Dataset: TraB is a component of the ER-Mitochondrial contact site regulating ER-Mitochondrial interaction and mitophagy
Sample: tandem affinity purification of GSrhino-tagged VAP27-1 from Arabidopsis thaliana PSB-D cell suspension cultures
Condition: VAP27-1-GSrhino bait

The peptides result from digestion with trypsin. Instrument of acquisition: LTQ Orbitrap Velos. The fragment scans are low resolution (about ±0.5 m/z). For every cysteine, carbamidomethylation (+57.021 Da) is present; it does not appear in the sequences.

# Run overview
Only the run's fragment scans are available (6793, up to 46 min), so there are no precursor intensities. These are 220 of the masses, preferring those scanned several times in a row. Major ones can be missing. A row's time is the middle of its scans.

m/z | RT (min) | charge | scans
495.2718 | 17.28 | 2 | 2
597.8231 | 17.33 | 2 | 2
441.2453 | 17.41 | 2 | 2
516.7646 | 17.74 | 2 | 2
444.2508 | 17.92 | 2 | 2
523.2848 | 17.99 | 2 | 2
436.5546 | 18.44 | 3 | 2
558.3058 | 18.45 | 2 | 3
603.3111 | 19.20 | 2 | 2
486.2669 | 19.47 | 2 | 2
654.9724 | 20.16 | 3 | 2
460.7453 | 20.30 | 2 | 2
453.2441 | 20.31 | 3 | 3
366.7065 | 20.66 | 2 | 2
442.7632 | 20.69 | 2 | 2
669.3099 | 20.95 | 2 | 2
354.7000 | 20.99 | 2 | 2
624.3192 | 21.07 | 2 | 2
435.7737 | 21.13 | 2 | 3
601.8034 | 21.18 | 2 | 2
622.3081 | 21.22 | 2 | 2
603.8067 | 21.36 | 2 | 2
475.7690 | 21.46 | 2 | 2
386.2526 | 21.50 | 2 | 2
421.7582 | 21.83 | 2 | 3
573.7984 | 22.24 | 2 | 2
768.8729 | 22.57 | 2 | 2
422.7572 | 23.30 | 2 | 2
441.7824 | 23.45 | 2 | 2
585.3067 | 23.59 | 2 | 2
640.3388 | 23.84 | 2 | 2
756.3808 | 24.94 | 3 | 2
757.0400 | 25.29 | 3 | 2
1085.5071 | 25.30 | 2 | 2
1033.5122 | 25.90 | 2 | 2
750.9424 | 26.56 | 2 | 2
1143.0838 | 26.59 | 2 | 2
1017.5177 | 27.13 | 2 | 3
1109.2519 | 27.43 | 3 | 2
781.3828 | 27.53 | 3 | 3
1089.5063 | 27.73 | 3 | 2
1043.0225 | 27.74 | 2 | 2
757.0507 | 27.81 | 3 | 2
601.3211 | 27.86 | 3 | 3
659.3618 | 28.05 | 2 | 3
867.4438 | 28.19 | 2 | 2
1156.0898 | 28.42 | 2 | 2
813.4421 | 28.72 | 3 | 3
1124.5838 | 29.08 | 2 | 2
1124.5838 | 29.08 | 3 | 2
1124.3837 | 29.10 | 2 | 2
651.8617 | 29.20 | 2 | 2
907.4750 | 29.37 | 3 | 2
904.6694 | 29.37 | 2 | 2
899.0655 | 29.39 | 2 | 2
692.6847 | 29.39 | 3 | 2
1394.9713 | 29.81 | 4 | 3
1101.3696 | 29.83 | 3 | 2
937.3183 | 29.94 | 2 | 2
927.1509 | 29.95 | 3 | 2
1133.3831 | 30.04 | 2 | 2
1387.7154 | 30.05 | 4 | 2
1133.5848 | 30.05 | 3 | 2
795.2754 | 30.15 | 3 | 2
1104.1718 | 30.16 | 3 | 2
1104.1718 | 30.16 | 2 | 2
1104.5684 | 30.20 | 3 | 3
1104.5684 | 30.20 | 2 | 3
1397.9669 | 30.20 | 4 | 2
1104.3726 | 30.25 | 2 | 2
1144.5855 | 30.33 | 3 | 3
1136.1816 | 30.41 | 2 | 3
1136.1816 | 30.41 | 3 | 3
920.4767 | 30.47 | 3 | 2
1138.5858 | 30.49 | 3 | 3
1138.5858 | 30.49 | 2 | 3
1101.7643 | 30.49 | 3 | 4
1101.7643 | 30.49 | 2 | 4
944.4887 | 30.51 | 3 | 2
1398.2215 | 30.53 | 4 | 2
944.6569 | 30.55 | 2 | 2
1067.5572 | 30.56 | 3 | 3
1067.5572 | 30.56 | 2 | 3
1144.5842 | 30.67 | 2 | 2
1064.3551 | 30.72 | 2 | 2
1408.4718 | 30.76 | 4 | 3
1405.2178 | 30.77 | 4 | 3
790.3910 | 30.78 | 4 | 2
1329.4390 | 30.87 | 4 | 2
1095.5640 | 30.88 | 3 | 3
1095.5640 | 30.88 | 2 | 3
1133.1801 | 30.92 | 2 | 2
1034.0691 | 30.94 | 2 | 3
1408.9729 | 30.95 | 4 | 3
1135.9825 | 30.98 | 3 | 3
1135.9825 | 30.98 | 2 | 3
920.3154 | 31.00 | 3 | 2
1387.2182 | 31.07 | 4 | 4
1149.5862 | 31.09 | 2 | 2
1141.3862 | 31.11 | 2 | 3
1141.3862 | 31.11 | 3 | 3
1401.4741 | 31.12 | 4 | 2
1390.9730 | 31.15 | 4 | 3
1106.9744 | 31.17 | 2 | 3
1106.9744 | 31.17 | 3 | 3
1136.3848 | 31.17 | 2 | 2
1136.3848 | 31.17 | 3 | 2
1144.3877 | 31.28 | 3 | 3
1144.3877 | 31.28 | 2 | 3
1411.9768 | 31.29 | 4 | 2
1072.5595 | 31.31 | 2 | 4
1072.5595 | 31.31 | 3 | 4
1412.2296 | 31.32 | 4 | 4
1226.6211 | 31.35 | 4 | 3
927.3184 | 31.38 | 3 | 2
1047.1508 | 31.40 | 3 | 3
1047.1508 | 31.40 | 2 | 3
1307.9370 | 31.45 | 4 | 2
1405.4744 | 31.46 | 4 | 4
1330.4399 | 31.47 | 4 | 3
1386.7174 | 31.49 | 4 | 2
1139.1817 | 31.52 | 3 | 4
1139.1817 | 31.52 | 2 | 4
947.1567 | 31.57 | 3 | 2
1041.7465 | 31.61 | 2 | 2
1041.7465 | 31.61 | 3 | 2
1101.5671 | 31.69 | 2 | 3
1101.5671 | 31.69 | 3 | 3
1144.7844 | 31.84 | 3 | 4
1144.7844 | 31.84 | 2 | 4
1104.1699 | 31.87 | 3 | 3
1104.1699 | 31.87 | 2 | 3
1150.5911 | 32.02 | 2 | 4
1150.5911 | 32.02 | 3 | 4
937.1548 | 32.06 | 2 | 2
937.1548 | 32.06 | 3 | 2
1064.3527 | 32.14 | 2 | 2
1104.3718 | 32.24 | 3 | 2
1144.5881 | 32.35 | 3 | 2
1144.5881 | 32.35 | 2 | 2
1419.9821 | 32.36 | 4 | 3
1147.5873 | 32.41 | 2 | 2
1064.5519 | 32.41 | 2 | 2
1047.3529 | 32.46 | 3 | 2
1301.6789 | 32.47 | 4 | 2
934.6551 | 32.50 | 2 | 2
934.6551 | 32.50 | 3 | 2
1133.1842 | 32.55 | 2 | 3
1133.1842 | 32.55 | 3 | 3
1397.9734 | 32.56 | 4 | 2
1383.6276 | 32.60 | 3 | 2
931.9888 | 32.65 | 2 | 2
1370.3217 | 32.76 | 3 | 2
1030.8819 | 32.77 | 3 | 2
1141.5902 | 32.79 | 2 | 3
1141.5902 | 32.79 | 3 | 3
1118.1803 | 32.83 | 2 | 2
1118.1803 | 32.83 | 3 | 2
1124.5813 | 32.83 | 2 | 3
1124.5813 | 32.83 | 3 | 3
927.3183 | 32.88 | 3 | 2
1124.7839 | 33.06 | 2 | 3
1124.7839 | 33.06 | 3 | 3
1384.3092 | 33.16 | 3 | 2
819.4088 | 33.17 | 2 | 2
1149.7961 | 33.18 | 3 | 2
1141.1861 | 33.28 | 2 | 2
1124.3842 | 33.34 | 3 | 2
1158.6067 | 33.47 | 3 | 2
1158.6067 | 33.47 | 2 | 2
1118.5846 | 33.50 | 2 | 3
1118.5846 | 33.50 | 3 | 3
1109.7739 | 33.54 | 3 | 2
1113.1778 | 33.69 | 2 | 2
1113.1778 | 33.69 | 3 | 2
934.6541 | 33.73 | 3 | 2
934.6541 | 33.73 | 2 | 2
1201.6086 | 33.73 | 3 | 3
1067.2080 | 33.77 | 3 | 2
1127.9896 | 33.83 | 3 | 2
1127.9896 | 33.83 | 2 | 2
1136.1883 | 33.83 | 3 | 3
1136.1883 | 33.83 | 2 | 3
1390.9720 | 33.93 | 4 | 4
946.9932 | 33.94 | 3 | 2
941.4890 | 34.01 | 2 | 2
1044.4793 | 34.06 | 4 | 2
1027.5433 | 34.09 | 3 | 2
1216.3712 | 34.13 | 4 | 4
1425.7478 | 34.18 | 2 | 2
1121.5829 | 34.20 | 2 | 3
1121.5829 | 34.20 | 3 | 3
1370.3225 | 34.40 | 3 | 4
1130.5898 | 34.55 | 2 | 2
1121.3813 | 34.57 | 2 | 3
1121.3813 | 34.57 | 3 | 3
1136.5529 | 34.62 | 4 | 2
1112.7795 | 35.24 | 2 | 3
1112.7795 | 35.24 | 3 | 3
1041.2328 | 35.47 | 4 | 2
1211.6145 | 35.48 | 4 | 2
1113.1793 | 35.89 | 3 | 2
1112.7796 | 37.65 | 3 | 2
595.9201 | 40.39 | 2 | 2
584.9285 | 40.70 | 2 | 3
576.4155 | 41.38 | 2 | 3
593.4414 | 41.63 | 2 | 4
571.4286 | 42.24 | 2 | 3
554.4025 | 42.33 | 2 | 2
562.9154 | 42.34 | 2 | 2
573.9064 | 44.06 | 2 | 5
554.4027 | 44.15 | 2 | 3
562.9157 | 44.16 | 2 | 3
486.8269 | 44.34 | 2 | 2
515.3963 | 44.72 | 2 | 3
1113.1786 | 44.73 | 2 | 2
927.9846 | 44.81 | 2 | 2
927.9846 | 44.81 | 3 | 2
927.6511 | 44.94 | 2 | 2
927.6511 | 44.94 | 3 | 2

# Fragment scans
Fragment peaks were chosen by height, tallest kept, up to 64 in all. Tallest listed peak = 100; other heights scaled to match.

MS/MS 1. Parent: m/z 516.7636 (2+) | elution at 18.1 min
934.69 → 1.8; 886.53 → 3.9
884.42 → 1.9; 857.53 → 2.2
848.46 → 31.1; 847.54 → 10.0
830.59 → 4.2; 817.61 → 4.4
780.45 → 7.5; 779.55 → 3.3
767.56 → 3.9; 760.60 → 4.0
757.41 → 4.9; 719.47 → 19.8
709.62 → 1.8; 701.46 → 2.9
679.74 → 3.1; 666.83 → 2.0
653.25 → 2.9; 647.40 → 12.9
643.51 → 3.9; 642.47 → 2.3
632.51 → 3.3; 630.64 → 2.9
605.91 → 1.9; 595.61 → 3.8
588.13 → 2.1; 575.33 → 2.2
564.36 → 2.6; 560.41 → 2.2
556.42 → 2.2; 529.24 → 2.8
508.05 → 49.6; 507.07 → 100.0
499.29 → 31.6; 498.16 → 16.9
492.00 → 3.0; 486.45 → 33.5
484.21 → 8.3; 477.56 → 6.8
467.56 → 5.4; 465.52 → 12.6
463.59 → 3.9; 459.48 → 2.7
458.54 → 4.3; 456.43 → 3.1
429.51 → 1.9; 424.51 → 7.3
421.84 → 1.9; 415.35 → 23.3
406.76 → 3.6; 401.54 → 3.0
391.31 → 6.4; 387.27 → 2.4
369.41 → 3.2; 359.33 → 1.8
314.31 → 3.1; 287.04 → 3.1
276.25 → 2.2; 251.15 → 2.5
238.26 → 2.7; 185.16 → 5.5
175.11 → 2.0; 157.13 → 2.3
Assigned peaks: y7 at 848.46 | y6 at 719.47 | y3 at 391.31 | b2 at 185.16 | b7 at 757.41 | b8 at 886.53 | y5 at 632.51 | b3 at 314.31 | y6-H2O at 701.46 | b5 at 529.24 | b6 at 642.47 | a2 at 157.13 | y2 at 276.25
Proposed peptide: ALESQIDEK (confidence 0.99)
Source protein: hypothetical protein (AT9943_LOCUS17204, A0A7G2F590)

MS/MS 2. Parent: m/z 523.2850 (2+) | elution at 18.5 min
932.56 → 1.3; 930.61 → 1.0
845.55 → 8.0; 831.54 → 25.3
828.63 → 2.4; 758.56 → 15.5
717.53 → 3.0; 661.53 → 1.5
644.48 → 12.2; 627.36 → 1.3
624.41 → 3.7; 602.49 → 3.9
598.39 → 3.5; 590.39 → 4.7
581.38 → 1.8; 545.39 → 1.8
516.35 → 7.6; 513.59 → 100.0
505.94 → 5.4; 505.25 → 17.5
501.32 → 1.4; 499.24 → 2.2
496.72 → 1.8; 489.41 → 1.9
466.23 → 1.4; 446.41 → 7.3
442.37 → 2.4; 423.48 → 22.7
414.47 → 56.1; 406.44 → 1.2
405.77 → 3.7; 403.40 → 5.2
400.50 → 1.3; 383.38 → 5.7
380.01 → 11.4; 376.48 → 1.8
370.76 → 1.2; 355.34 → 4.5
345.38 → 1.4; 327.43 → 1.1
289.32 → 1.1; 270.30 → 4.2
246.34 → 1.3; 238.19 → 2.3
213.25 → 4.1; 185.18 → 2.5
Assigned peaks: y8-H2O^2 at 414.47 | y8^2 at 423.48 | y7 at 758.56 | y6-NH3 at 644.48 | y7^2 at 380.01 | y8 at 845.55 | y5 at 590.39 | b3-H2O at 270.30 | y8-NH3 at 828.63
Proposed peptide: LSSPATLNSR (confidence 0.99)
Source protein: Trypsin (P00761, Sus scrofa), a common contaminant

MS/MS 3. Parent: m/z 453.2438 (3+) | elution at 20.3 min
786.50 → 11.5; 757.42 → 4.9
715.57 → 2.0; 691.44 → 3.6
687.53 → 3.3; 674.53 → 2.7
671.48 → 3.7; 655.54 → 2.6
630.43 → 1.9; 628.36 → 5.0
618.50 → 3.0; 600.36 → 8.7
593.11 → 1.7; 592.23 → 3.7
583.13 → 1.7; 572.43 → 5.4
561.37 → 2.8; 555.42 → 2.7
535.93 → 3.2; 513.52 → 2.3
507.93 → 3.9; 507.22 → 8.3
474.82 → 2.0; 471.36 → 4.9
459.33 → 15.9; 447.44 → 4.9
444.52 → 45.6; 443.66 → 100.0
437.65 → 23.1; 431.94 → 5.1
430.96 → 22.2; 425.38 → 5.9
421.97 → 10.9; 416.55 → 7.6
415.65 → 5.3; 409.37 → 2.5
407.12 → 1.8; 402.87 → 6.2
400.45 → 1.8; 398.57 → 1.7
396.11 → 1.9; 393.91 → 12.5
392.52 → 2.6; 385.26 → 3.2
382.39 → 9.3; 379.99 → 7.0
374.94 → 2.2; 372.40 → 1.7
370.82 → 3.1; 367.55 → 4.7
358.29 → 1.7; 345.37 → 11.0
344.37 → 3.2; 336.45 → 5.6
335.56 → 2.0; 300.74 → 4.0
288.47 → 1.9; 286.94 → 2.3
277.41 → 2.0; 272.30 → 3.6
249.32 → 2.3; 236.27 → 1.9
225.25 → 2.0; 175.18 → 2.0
Assigned peaks: y4 at 459.33 | b7^2 at 393.91 | b7 at 786.50 | y3 at 345.37 | b5 at 600.36 | b9^2 at 507.22 | y5 at 572.43 | b4 at 471.36 | b6 at 671.48 | y6 at 687.53 | b10^2 at 535.93 | y5-NH3 at 555.42 | y1 at 175.18
Proposed peptide: RQSVEADINGLR (confidence 0.99)
Source protein: Keratin, type I cytoskeletal 10 (KRT10, P13645, Homo sapiens) (or a close relative), a common contaminant

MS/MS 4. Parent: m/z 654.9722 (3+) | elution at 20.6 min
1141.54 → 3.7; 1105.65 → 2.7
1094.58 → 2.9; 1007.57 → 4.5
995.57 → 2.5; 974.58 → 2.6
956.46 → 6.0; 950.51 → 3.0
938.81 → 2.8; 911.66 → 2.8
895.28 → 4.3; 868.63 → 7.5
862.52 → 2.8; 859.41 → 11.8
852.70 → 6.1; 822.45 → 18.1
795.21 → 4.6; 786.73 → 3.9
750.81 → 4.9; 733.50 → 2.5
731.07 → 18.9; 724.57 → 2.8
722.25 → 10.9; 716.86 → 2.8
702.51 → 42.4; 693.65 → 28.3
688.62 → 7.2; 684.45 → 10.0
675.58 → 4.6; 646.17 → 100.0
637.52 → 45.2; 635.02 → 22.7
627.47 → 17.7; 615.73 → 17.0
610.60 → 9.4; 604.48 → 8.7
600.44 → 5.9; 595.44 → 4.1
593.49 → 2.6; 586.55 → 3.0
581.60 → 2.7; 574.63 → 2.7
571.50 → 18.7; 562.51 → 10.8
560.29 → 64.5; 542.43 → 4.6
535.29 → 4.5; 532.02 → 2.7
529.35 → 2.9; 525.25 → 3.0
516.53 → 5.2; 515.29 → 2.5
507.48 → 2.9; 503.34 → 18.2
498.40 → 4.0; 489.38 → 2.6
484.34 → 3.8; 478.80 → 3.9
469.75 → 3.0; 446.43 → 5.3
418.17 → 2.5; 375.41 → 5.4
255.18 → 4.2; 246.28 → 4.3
Assigned peaks: y6 at 560.29 | b13^2 at 702.51 | b13-H2O^2 at 693.65 | b14^2 at 731.07 | b11^2 at 571.50 | y5 at 503.34 | y8 at 822.45 | b17^2 at 859.41 | b14-H2O^2 or b14-NH3^2 at 722.25 | b11-H2O^2 at 562.51 | b9 at 956.46 | y4 at 446.43 | y10 at 1007.57 | y2 at 246.28 | b9^2 at 478.80 | b11 at 1141.54 | y9 at 950.51 | y11 at 1094.58
Proposed peptide: NAHSATTWSGQYVGGAEAR (confidence 0.99)
Source protein: Streptavidin (P22629, Streptomyces avidinii), a common contaminant

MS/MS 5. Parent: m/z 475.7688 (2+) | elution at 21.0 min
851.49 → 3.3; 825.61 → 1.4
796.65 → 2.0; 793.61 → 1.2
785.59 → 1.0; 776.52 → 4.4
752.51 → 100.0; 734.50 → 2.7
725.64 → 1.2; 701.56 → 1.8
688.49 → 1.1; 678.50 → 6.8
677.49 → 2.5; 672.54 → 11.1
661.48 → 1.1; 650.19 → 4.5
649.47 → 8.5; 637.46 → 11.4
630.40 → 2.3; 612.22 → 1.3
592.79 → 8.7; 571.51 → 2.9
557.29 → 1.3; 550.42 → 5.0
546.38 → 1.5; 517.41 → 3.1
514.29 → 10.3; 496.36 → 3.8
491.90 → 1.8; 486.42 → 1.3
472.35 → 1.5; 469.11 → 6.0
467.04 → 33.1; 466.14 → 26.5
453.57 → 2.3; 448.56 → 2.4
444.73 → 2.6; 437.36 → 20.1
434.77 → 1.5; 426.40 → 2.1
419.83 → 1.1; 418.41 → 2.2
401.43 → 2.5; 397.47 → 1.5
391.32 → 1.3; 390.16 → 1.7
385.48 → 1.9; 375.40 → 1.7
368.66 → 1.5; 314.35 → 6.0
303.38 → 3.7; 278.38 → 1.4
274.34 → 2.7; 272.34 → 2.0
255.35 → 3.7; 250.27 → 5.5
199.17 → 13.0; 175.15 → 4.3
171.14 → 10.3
Assigned peaks: y6 at 752.51 | parent-H2O^2 at 467.04 | y3 at 437.36 | b2 at 199.17 | y5 at 637.46 | a2 at 171.14 | b5 at 514.29 | a6 at 649.47 | b3 at 314.35 | y4 at 550.42 | b7 at 776.52 | y1 at 175.15 | b5-H2O at 496.36 | y7 at 851.49 | y6-H2O at 734.50 | y2 at 274.34 | b4 at 401.43 | b6 at 677.49 | y7^2 at 426.40
Proposed peptide: VVDSLYVR (confidence 0.99)
Source protein: 26S proteasome non-ATPase regulatory subunit 11 homolog (RPN6, Q9LP45)

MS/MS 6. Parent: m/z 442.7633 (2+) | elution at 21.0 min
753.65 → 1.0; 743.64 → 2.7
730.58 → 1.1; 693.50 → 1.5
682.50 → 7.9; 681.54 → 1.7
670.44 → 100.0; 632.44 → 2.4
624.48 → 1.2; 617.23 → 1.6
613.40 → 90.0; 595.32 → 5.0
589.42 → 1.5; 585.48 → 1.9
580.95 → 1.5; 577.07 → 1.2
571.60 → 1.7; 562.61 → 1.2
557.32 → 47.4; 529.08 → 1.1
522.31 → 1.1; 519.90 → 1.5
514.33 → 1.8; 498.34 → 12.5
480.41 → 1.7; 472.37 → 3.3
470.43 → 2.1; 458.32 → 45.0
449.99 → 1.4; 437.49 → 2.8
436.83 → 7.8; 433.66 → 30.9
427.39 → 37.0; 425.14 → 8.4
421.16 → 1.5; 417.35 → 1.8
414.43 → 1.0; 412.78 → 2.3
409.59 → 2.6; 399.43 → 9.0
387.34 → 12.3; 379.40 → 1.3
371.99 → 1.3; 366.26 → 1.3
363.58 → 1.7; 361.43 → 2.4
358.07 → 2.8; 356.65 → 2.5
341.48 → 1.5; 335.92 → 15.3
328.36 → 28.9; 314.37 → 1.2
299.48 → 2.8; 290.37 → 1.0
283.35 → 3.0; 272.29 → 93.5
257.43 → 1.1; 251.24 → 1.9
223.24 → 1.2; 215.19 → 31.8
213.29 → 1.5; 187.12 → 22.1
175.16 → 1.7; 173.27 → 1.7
Assigned peaks: y6 at 670.44 | y2 at 272.29 | b6 at 613.40 | y5 at 557.32 | y4 at 458.32 | b4 at 427.39 | b2 at 215.19 | parent-H2O^2 at 433.66 | b3 at 328.36 | a2 at 187.12 | y6^2 at 335.92 | b5 at 498.34 | y3 at 387.34 | a4 at 399.43 | a7 at 682.50 | b6-H2O at 595.32 | a5 at 470.43
Proposed peptide: TLLVADPR (confidence 0.99)
Source protein: Small ribosomal subunit protein uS9x (RPS16C, Q42340) (or a close relative)

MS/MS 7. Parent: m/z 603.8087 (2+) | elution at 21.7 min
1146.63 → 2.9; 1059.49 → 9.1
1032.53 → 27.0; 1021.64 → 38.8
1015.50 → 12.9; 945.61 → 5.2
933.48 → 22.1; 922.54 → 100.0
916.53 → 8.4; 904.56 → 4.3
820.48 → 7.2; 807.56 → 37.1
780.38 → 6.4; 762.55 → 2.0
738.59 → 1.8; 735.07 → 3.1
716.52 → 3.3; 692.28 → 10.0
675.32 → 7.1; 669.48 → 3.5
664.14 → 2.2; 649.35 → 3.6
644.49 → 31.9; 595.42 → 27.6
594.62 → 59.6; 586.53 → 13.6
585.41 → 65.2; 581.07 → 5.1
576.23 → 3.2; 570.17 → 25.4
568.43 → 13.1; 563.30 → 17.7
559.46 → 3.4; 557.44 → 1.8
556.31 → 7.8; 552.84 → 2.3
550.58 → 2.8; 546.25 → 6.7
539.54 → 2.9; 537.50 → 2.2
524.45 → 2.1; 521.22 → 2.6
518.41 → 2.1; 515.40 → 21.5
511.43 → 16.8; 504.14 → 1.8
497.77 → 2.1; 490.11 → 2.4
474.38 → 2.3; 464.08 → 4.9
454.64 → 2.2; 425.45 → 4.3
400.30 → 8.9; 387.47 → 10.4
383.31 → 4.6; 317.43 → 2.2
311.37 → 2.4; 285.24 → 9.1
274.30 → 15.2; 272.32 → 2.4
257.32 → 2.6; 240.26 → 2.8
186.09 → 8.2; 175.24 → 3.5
Assigned peaks: y7 at 922.54 | parent-H2O^2 at 594.62 | y8 at 1021.64 | y6 at 807.56 | y5 at 644.49 | b9 at 1032.53 | b8 at 933.48 | y4 at 515.40 | b5 at 563.30 | y8^2 at 511.43 | y2 at 274.30 | y9^2 at 568.43 | b9-NH3 at 1015.50 | y3 at 387.47 | b6 at 692.28 | b3 at 285.24 | b4 at 400.30 | b8-NH3 at 916.53 | b2 at 186.09 | b7 at 820.48 | b6-NH3 at 675.32 | b5-NH3 at 546.25 | b4-NH3 at 383.31 | y7-H2O at 904.56 | y1 at 175.24
Proposed peptide: ANVDYEQIVR (confidence 0.99)
Source protein: S-adenosylmethionine synthase 4 (METK4, Q9LUT2)

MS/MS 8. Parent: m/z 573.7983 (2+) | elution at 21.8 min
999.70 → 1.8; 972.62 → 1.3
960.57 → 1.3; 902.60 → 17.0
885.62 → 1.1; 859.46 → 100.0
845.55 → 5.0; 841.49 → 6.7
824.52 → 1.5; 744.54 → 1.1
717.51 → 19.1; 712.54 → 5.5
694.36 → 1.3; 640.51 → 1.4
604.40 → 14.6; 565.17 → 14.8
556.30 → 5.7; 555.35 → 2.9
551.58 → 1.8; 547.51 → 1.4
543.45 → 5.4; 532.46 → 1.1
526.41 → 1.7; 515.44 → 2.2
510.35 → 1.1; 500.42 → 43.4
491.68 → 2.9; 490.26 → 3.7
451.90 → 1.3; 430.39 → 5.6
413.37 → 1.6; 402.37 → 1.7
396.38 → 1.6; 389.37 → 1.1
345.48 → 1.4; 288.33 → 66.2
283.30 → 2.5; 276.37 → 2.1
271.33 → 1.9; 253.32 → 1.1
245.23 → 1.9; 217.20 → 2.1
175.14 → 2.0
Assigned peaks: b8 at 859.46 | y2 at 288.33 | y9^2 at 500.42 | y6 at 717.51 | y8 at 902.60 | parent-H2O^2 at 565.17 | y5 at 604.40 | b8-H2O at 841.49 | b4 at 430.39 | b5 at 543.45 | y7 at 845.55 | y4 at 490.26 | a5 at 515.44 | a2 at 217.20 | b9 at 972.62
Proposed peptide: FPGQLNSDLR (confidence 0.99)
Source protein: Tubulin beta-4 chain (TUBB4, P24636) (or a close relative)

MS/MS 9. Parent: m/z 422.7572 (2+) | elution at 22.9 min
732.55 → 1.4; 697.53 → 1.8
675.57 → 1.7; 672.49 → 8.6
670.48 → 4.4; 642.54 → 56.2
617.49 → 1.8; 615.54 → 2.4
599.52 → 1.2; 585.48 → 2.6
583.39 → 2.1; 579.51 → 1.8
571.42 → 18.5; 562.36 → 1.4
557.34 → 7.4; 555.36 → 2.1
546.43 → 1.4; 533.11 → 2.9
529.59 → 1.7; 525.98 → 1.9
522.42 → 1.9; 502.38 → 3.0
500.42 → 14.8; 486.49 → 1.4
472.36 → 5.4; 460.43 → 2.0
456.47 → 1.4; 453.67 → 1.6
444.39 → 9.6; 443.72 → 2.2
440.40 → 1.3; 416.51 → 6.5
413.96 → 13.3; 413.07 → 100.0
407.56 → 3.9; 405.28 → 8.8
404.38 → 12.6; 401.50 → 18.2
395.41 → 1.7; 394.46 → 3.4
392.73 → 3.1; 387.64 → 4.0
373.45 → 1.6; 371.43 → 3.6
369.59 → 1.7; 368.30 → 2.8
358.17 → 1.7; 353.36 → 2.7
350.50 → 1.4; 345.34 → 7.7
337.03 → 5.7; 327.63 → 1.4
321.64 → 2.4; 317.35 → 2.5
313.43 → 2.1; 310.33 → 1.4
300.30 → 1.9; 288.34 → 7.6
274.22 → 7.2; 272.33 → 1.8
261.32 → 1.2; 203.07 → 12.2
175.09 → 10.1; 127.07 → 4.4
Assigned peaks: y6 at 642.54 | y5 at 571.42 | y3 at 401.50 | y4 at 500.42 | b2 at 203.07 | y1 or a2 at 175.09 | b5 at 444.39 | b4 at 345.34 | y2 at 288.34 | b6 at 557.34 | b3 at 274.22 | b7 at 670.48
Proposed peptide: AMAAVLLR (confidence 0.99)
Source protein: Emb2734 (AXX17_At5g19740, A0A178UQ41)

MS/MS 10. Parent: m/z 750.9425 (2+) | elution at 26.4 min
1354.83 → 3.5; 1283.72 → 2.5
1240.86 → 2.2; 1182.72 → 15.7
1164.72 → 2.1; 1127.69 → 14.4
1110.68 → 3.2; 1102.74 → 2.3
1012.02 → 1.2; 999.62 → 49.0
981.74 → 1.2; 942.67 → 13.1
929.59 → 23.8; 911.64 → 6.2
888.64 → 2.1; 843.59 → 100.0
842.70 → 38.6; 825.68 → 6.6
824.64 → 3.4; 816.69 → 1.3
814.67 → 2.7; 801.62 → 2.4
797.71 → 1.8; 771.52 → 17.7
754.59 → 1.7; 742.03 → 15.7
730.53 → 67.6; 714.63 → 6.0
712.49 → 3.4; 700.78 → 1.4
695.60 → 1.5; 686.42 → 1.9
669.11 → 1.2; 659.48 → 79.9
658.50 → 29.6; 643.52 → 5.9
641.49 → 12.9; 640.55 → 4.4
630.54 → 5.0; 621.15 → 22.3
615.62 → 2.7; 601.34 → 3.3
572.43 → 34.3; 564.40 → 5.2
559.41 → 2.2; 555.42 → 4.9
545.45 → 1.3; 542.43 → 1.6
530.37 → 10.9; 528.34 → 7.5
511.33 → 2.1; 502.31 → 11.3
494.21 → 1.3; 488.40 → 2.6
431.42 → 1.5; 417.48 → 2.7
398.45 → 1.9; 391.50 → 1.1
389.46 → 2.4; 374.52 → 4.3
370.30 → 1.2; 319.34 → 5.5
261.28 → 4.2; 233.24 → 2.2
Assigned peaks: y9 at 843.59 | y7 at 659.48 | y8 at 730.53 | y11 at 999.62 | b8 at 842.70 | y6 at 572.43 | b6 at 658.50 | b9 at 929.59 | y13^2 at 621.15 | b7 at 771.52 | parent-H2O^2 at 742.03 | b12 at 1182.72 | y12 at 1127.69 | y10 at 942.67 | b6-NH3 or y7-H2O at 641.49 | b4 at 502.31 | b9-H2O at 911.64 | y3 at 319.34 | y12^2 at 564.40 | a6 at 630.54 | b6-H2O at 640.55 | b2 at 261.28 | b14 at 1354.83 | y8-H2O at 712.49 | b8-H2O at 824.64 | y12-NH3 at 1110.68 | a8 at 814.67 | b13 at 1283.72 | b5 at 559.41 | y13 at 1240.86 | a2 at 233.24 | b12-H2O at 1164.72 | b5-NH3 at 542.43
Proposed peptide: FLLQGVIASPGVTAK (confidence 0.99)
Source protein: Vesicle-associated protein 1-1 (PVA11, Q8VZ95)

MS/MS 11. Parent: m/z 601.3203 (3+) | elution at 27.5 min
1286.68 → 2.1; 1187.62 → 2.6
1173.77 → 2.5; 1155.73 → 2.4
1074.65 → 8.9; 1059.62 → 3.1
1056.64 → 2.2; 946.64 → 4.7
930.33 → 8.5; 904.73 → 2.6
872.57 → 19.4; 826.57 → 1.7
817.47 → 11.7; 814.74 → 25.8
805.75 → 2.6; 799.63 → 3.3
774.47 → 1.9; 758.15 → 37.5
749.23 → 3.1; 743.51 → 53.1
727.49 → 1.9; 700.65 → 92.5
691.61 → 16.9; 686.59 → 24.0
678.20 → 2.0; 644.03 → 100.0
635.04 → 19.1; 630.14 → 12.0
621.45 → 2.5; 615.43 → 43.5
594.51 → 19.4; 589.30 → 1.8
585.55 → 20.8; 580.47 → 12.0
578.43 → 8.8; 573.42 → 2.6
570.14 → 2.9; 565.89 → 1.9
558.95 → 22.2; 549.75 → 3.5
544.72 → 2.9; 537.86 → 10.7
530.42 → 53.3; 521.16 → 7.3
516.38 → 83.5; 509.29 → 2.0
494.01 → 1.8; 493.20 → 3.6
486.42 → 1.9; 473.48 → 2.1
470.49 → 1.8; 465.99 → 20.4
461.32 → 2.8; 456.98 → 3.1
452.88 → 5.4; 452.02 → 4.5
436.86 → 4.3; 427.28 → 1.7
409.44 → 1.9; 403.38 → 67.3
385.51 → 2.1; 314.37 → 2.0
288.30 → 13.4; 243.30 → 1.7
Assigned peaks: b12^2 at 644.03 | b13^2 at 700.65 | y4 at 516.38 | y3 at 403.38 | b9^2 at 530.42 | y7 at 743.51 | y5 at 615.43 | b14^2 at 758.15 | b15^2 at 814.74 | y6 at 686.59 | b10^2 or y10^2 at 558.95 | b11-H2O^2 at 585.55 | b8^2 at 465.99 | b11^2 at 594.51 | y8 at 872.57 | b12-H2O^2 at 635.04 | b13-H2O^2 at 691.61 | y2 at 288.30 | b7 at 817.47 | y8^2 at 436.86 | b8-H2O^2 at 456.98 | b9 at 1059.62 | b11 at 1187.62 | b12 at 1286.68
Proposed peptide: ERAEISMLEGAVLDIR (confidence 0.99)
Source protein: Glutathione S-transferase class-mu 26 kDa isozyme (P08515, Schistosoma japonicum)

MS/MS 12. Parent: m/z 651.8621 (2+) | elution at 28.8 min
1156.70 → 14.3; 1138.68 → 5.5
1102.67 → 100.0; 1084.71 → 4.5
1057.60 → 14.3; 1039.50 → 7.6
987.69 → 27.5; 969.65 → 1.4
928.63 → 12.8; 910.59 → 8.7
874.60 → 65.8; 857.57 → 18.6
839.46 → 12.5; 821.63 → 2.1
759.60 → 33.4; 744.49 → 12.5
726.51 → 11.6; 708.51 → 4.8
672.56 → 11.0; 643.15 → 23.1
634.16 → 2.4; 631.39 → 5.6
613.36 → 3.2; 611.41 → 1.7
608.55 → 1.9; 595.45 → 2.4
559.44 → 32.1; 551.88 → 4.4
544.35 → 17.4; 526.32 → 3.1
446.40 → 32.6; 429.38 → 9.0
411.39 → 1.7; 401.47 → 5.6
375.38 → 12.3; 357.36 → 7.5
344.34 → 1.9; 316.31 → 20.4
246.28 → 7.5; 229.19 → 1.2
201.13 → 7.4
Assigned peaks: y10 at 1102.67 | y8 at 874.60 | y7 at 759.60 | y4 at 446.40 | y5 at 559.44 | y9 at 987.69 | parent-H2O^2 at 643.15 | b3 at 316.31 | b8 at 857.57 | b5 at 544.35 | b10 at 1057.60 | b11 at 1156.70 | b9 at 928.63 | b8-H2O at 839.46 | b7 at 744.49 | y3 at 375.38 | b7-H2O at 726.51 | y6 at 672.56 | b4 at 429.38 | b9-H2O at 910.59 | b10-H2O at 1039.50 | y2 at 246.28 | y3-H2O at 357.36 | b2 at 201.13 | b6 at 631.39 | a4 at 401.47 | b11-H2O at 1138.68 | y10-H2O at 1084.71 | y10^2 at 551.88 | b6-H2O at 613.36 | b5-H2O at 526.32 | b4-H2O at 411.39 | y9-H2O at 969.65
Proposed peptide: SLDLDSIIAEVK (confidence 0.99)
Source protein: Keratin, type II cytoskeletal 1 (KRT1, P04264, Homo sapiens) (or a close relative), a common contaminant

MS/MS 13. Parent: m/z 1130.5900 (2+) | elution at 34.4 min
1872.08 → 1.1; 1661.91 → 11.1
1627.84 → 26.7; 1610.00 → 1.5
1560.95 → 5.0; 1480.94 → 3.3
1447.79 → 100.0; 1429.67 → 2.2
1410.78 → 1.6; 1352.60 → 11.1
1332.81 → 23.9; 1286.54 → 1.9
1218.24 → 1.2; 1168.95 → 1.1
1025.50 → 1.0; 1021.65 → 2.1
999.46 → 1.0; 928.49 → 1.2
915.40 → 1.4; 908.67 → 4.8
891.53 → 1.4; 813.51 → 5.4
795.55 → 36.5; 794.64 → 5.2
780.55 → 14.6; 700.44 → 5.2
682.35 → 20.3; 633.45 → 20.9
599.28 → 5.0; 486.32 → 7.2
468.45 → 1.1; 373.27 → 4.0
Assigned peaks: y12 at 1447.79 | b7-H2O at 795.55 | b14 at 1627.84 | y11 at 1332.81 | y5 at 633.45 | b6-H2O at 682.35 | y6 at 780.55 | y14 at 1661.91 | b12 at 1352.60 | b4 at 486.32 | b7 at 813.51 | b6 at 700.44 | y13 at 1560.95 | b5 at 599.28 | y7 at 908.67 | b3 at 373.27 | b13 at 1480.94 | y8 at 1021.65 | b14-H2O at 1610.00 | y7-NH3 at 891.53 | b8 at 928.49 | b16 at 1872.08
Proposed peptide: [Acetyl]-SNELLTIDPVDLQFPFELK (confidence 0.99)
Source protein: Vesicle-associated protein 1-2 (PVA12, Q9SHC8)

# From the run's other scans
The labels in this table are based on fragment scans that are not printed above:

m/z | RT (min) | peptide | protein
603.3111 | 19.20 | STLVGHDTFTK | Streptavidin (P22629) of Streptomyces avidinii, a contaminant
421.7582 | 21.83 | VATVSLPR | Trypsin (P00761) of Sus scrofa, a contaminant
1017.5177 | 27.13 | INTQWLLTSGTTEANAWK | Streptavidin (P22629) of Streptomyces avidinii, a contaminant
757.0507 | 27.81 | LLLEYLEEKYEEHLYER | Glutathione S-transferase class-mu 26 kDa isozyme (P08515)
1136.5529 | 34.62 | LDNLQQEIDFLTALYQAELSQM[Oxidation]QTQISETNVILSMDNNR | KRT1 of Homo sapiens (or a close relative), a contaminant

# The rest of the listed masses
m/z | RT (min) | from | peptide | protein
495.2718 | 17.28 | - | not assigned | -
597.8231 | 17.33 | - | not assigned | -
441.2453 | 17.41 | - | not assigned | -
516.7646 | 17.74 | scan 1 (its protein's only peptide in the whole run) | ALESQIDEK | hypothetical protein (A0A7G2F590) (rests on one peptide)
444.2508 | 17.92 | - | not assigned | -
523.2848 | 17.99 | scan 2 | LSSPATLNSR | Trypsin (P00761) of Sus scrofa, a contaminant
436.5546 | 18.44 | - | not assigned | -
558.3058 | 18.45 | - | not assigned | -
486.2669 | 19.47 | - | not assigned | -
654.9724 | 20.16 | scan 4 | NAHSATTWSGQYVGGAEAR | Streptavidin (P22629) of Streptomyces avidinii, a contaminant
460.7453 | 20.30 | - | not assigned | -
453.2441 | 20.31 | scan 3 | RQSVEADINGLR | KRT10 of Homo sapiens (or a close relative), a contaminant
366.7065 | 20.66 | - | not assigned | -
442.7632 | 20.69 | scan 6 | TLLVADPR | RPS16C (or a close relative)
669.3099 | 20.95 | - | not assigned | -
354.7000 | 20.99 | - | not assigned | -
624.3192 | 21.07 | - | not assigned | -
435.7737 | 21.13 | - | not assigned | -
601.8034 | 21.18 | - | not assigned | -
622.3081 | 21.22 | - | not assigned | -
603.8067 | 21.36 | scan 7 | ANVDYEQIVR | METK4
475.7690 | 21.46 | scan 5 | VVDSLYVR | RPN6
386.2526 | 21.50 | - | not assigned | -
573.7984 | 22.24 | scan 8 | FPGQLNSDLR | TUBB4 (or a close relative)
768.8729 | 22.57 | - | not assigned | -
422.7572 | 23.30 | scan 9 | AMAAVLLR | Emb2734 (A0A178UQ41)
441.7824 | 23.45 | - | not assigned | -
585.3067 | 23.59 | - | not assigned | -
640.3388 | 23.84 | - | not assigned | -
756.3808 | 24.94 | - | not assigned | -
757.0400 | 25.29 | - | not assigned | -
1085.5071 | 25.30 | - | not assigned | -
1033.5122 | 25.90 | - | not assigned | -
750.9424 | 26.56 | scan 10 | FLLQGVIASPGVTAK | PVA11
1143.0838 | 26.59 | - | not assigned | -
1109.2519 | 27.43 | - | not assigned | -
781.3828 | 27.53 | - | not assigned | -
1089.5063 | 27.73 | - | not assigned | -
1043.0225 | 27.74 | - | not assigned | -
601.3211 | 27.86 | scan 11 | ERAEISMLEGAVLDIR | Glutathione S-transferase class-mu 26 kDa isozyme (P08515)
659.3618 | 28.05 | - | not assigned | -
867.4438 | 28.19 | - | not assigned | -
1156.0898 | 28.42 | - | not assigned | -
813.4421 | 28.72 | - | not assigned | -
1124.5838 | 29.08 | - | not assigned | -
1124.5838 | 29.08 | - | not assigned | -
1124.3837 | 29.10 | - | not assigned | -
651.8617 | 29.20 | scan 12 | SLDLDSIIAEVK | KRT1 of Homo sapiens (or a close relative), a contaminant
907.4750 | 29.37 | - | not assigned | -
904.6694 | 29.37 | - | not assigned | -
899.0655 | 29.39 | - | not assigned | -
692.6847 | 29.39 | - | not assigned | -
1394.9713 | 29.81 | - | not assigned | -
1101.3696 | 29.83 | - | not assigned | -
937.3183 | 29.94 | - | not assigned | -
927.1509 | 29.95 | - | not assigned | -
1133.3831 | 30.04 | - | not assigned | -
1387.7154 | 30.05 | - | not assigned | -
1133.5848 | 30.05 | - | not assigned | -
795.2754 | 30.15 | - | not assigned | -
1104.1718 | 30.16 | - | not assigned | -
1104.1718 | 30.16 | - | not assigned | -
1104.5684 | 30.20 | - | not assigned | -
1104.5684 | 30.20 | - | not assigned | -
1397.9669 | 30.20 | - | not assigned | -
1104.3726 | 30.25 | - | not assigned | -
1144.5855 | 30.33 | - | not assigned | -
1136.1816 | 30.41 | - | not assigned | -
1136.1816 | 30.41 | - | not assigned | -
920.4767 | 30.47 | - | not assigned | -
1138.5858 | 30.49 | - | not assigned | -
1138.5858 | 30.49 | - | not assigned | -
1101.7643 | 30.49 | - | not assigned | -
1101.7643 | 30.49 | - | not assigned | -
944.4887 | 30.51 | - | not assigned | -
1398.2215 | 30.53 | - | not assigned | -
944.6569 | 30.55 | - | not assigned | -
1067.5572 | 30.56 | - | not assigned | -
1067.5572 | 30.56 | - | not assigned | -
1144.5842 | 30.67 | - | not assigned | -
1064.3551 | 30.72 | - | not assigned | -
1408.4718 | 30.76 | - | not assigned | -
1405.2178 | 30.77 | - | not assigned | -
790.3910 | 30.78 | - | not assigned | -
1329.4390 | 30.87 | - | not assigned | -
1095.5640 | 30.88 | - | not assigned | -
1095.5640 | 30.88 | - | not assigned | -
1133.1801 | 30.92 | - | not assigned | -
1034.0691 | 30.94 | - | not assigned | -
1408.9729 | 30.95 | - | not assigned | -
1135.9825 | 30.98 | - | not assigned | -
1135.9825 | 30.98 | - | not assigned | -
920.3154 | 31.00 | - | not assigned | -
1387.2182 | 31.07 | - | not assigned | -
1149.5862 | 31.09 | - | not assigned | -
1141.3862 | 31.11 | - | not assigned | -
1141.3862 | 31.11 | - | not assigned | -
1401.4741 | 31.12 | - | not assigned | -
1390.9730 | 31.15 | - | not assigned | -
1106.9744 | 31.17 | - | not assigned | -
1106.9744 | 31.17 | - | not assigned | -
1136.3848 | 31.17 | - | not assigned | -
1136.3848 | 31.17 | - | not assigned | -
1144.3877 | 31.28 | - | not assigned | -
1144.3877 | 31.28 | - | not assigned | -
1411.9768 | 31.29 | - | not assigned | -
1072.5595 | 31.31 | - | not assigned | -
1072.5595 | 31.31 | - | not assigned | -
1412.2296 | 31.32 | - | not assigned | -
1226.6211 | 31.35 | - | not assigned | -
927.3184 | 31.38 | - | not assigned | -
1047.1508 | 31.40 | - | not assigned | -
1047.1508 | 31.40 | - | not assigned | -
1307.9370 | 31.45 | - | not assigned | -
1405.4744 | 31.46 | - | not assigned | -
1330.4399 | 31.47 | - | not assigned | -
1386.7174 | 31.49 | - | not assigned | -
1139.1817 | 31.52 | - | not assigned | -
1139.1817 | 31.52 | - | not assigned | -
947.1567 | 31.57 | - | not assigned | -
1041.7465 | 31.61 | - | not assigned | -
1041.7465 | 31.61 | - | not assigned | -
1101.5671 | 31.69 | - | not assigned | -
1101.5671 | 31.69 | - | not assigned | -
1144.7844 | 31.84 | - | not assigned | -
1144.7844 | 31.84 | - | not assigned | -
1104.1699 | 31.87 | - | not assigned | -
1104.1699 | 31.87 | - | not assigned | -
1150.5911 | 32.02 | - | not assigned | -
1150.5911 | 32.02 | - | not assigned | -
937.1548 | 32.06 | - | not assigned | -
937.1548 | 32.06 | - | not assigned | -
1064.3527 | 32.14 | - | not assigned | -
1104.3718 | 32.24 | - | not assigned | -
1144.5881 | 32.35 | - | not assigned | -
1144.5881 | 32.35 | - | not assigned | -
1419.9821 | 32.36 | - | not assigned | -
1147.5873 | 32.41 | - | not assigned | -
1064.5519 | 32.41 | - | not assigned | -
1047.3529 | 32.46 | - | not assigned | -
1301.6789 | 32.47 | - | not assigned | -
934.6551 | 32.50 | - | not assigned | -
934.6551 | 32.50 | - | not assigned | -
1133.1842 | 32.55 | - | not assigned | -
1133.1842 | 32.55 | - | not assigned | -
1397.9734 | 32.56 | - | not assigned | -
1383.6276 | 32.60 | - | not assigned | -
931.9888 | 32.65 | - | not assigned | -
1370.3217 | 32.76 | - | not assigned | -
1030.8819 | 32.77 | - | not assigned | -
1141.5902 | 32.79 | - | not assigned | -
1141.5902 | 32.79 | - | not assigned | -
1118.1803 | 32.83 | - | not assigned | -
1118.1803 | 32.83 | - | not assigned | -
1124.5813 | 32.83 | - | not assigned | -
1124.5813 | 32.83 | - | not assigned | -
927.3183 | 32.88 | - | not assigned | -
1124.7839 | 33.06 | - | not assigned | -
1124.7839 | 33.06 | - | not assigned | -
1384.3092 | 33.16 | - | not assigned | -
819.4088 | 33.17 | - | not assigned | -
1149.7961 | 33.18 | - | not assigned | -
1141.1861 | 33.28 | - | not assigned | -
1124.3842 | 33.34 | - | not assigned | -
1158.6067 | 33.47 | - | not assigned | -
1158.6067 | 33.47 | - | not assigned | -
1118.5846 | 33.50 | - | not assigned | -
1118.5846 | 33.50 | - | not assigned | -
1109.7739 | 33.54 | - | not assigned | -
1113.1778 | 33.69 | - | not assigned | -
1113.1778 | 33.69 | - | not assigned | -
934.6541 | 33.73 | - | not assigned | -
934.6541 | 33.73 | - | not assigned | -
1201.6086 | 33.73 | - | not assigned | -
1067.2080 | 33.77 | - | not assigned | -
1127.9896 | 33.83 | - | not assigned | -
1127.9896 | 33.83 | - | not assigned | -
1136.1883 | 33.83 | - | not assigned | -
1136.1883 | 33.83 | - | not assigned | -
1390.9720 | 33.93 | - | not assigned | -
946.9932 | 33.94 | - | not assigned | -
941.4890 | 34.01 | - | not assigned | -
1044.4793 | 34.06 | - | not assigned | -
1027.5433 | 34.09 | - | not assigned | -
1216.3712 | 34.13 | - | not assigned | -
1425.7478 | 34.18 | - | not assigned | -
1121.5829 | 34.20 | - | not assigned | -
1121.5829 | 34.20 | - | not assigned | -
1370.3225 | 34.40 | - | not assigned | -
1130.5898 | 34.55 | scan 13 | [Acetyl]-SNELLTIDPVDLQFPFELK | PVA12
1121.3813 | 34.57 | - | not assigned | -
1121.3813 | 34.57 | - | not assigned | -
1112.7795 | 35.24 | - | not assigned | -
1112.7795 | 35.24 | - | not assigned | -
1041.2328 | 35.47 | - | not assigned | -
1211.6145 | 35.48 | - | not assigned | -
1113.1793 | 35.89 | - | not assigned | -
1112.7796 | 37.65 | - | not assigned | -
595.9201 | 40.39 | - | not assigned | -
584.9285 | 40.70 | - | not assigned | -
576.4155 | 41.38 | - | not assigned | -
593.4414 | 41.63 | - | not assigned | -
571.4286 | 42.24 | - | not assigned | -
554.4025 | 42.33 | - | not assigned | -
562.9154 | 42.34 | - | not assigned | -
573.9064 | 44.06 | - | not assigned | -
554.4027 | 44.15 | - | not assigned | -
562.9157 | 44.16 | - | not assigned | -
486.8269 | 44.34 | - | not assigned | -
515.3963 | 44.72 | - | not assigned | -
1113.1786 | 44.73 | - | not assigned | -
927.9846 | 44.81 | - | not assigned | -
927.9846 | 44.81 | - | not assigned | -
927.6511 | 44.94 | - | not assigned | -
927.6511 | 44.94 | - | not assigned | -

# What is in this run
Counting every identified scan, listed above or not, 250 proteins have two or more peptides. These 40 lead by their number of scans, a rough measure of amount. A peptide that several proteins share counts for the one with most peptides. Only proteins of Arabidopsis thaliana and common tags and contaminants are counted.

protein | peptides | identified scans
Glutathione S-transferase class-mu 26 kDa isozyme (P08515, Schistosoma japonicum) | 24 | 73
Keratin, type I cytoskeletal 10 (KRT10, P13645, Homo sapiens), a common contaminant | 37 | 66
Keratin, type II cytoskeletal 1 (KRT1, P04264, Homo sapiens), a common contaminant | 38 | 64
Keratin, type I cytoskeletal 9 (KRT9, P35527, Homo sapiens), a common contaminant | 30 | 52
Tubulin beta-4 chain (TUBB4, P24636) | 25 | 41
Keratin, type II cytoskeletal 2 epidermal (KRT2, P35908, Homo sapiens), a common contaminant | 25 | 36
Tubulin alpha-2 chain (TUBA2, B9DGT7) | 21 | 36
Vesicle-associated protein 1-1 (PVA11, Q8VZ95) | 15 | 35
Heat shock protein 90-2 (HSP90-2, P55737) | 24 | 29
Heat shock 70 kDa protein 1 (HSP70-1, P22953) | 20 | 28
Large ribosomal subunit protein uL4y (RPL4D, P49691) | 19 | 28
Elongation factor 1-alpha 1 (A1, P0DH99) | 15 | 25
Actin-7 (ACT7, P53492) | 15 | 24
Eukaryotic initiation factor 4A-2 (TIF4A-2, P41377) | 18 | 23
Elongation factor 2 (LOS1, Q9ASR1) | 17 | 23
Cullin-associated NEDD8-dissociated protein 1 (CAND1, Q8L5Y6) | 21 | 22
Large ribosomal subunit protein uL3z (ARP1, P17094) | 17 | 22
Keratin, type II cytoskeletal 5 (KRT5, P13647, Homo sapiens), a common contaminant | 17 | 22
Keratin, type I cytoskeletal 14 (KRT14, P02533, Homo sapiens), a common contaminant | 17 | 22
Vesicle-associated protein 1-2 (PVA12, Q9SHC8) | 12 | 22
26S proteasome non-ATPase regulatory subunit 2 homolog A (RPN1A, Q9SIV2) | 19 | 21
Chaperone protein ClpC2, chloroplastic (CLPC2, Q9SXJ7) | 18 | 19
Chaperonin CPN60, mitochondrial (CPN60, P29197) | 15 | 18
Elongation factor Tu, chloroplastic (TUFA, P17745) | 13 | 18
Tubulin beta-7 chain (TUBB7, P29515) | 11 | 18
Trypsin (P00761, Sus scrofa), a common contaminant | 8 | 18
Large ribosomal subunit protein uL6z/uL6y (RPL9B, P49209) | 10 | 16
Streptavidin (P22629, Streptomyces avidinii), a common contaminant | 6 | 16
Cytochrome P450 - like protein (CYP706A2, O49652) | 13 | 15
Clathrin heavy chain 1 (CHC1, Q0WNJ6) | 14 | 14
Biotin carboxylase, chloroplastic (CAC2, O04983) | 13 | 14
Chaperonin 60 subunit alpha 1, chloroplastic (CPN60A1, P21238) | 13 | 14
hypothetical protein (AT9943_LOCUS19623, A0A7G2FBV7) (or a close relative) | 13 | 14
Glyceraldehyde-3-phosphate dehydrogenase GAPC2, cytosolic (GAPC2, Q9FX54) (or a close relative) | 11 | 14
26S proteasome regulatory subunit 6B homolog (RPT3, Q9SEI4) | 11 | 14
Small ribosomal subunit protein eS4z (RPS4A, Q93VH9) (or a close relative) | 10 | 13
Small ribosomal subunit protein uS7y (RPS5B, P51427) | 10 | 13
Heat shock 70 kDa protein 9, mitochondrial (HSP70-9, Q8GUM2) | 10 | 13
hypothetical protein (AT9943_LOCUS9383, A0A7G2EKA0) | 10 | 13
Tubulin alpha-5 chain (TUBA5, B9DHQ0) | 7 | 13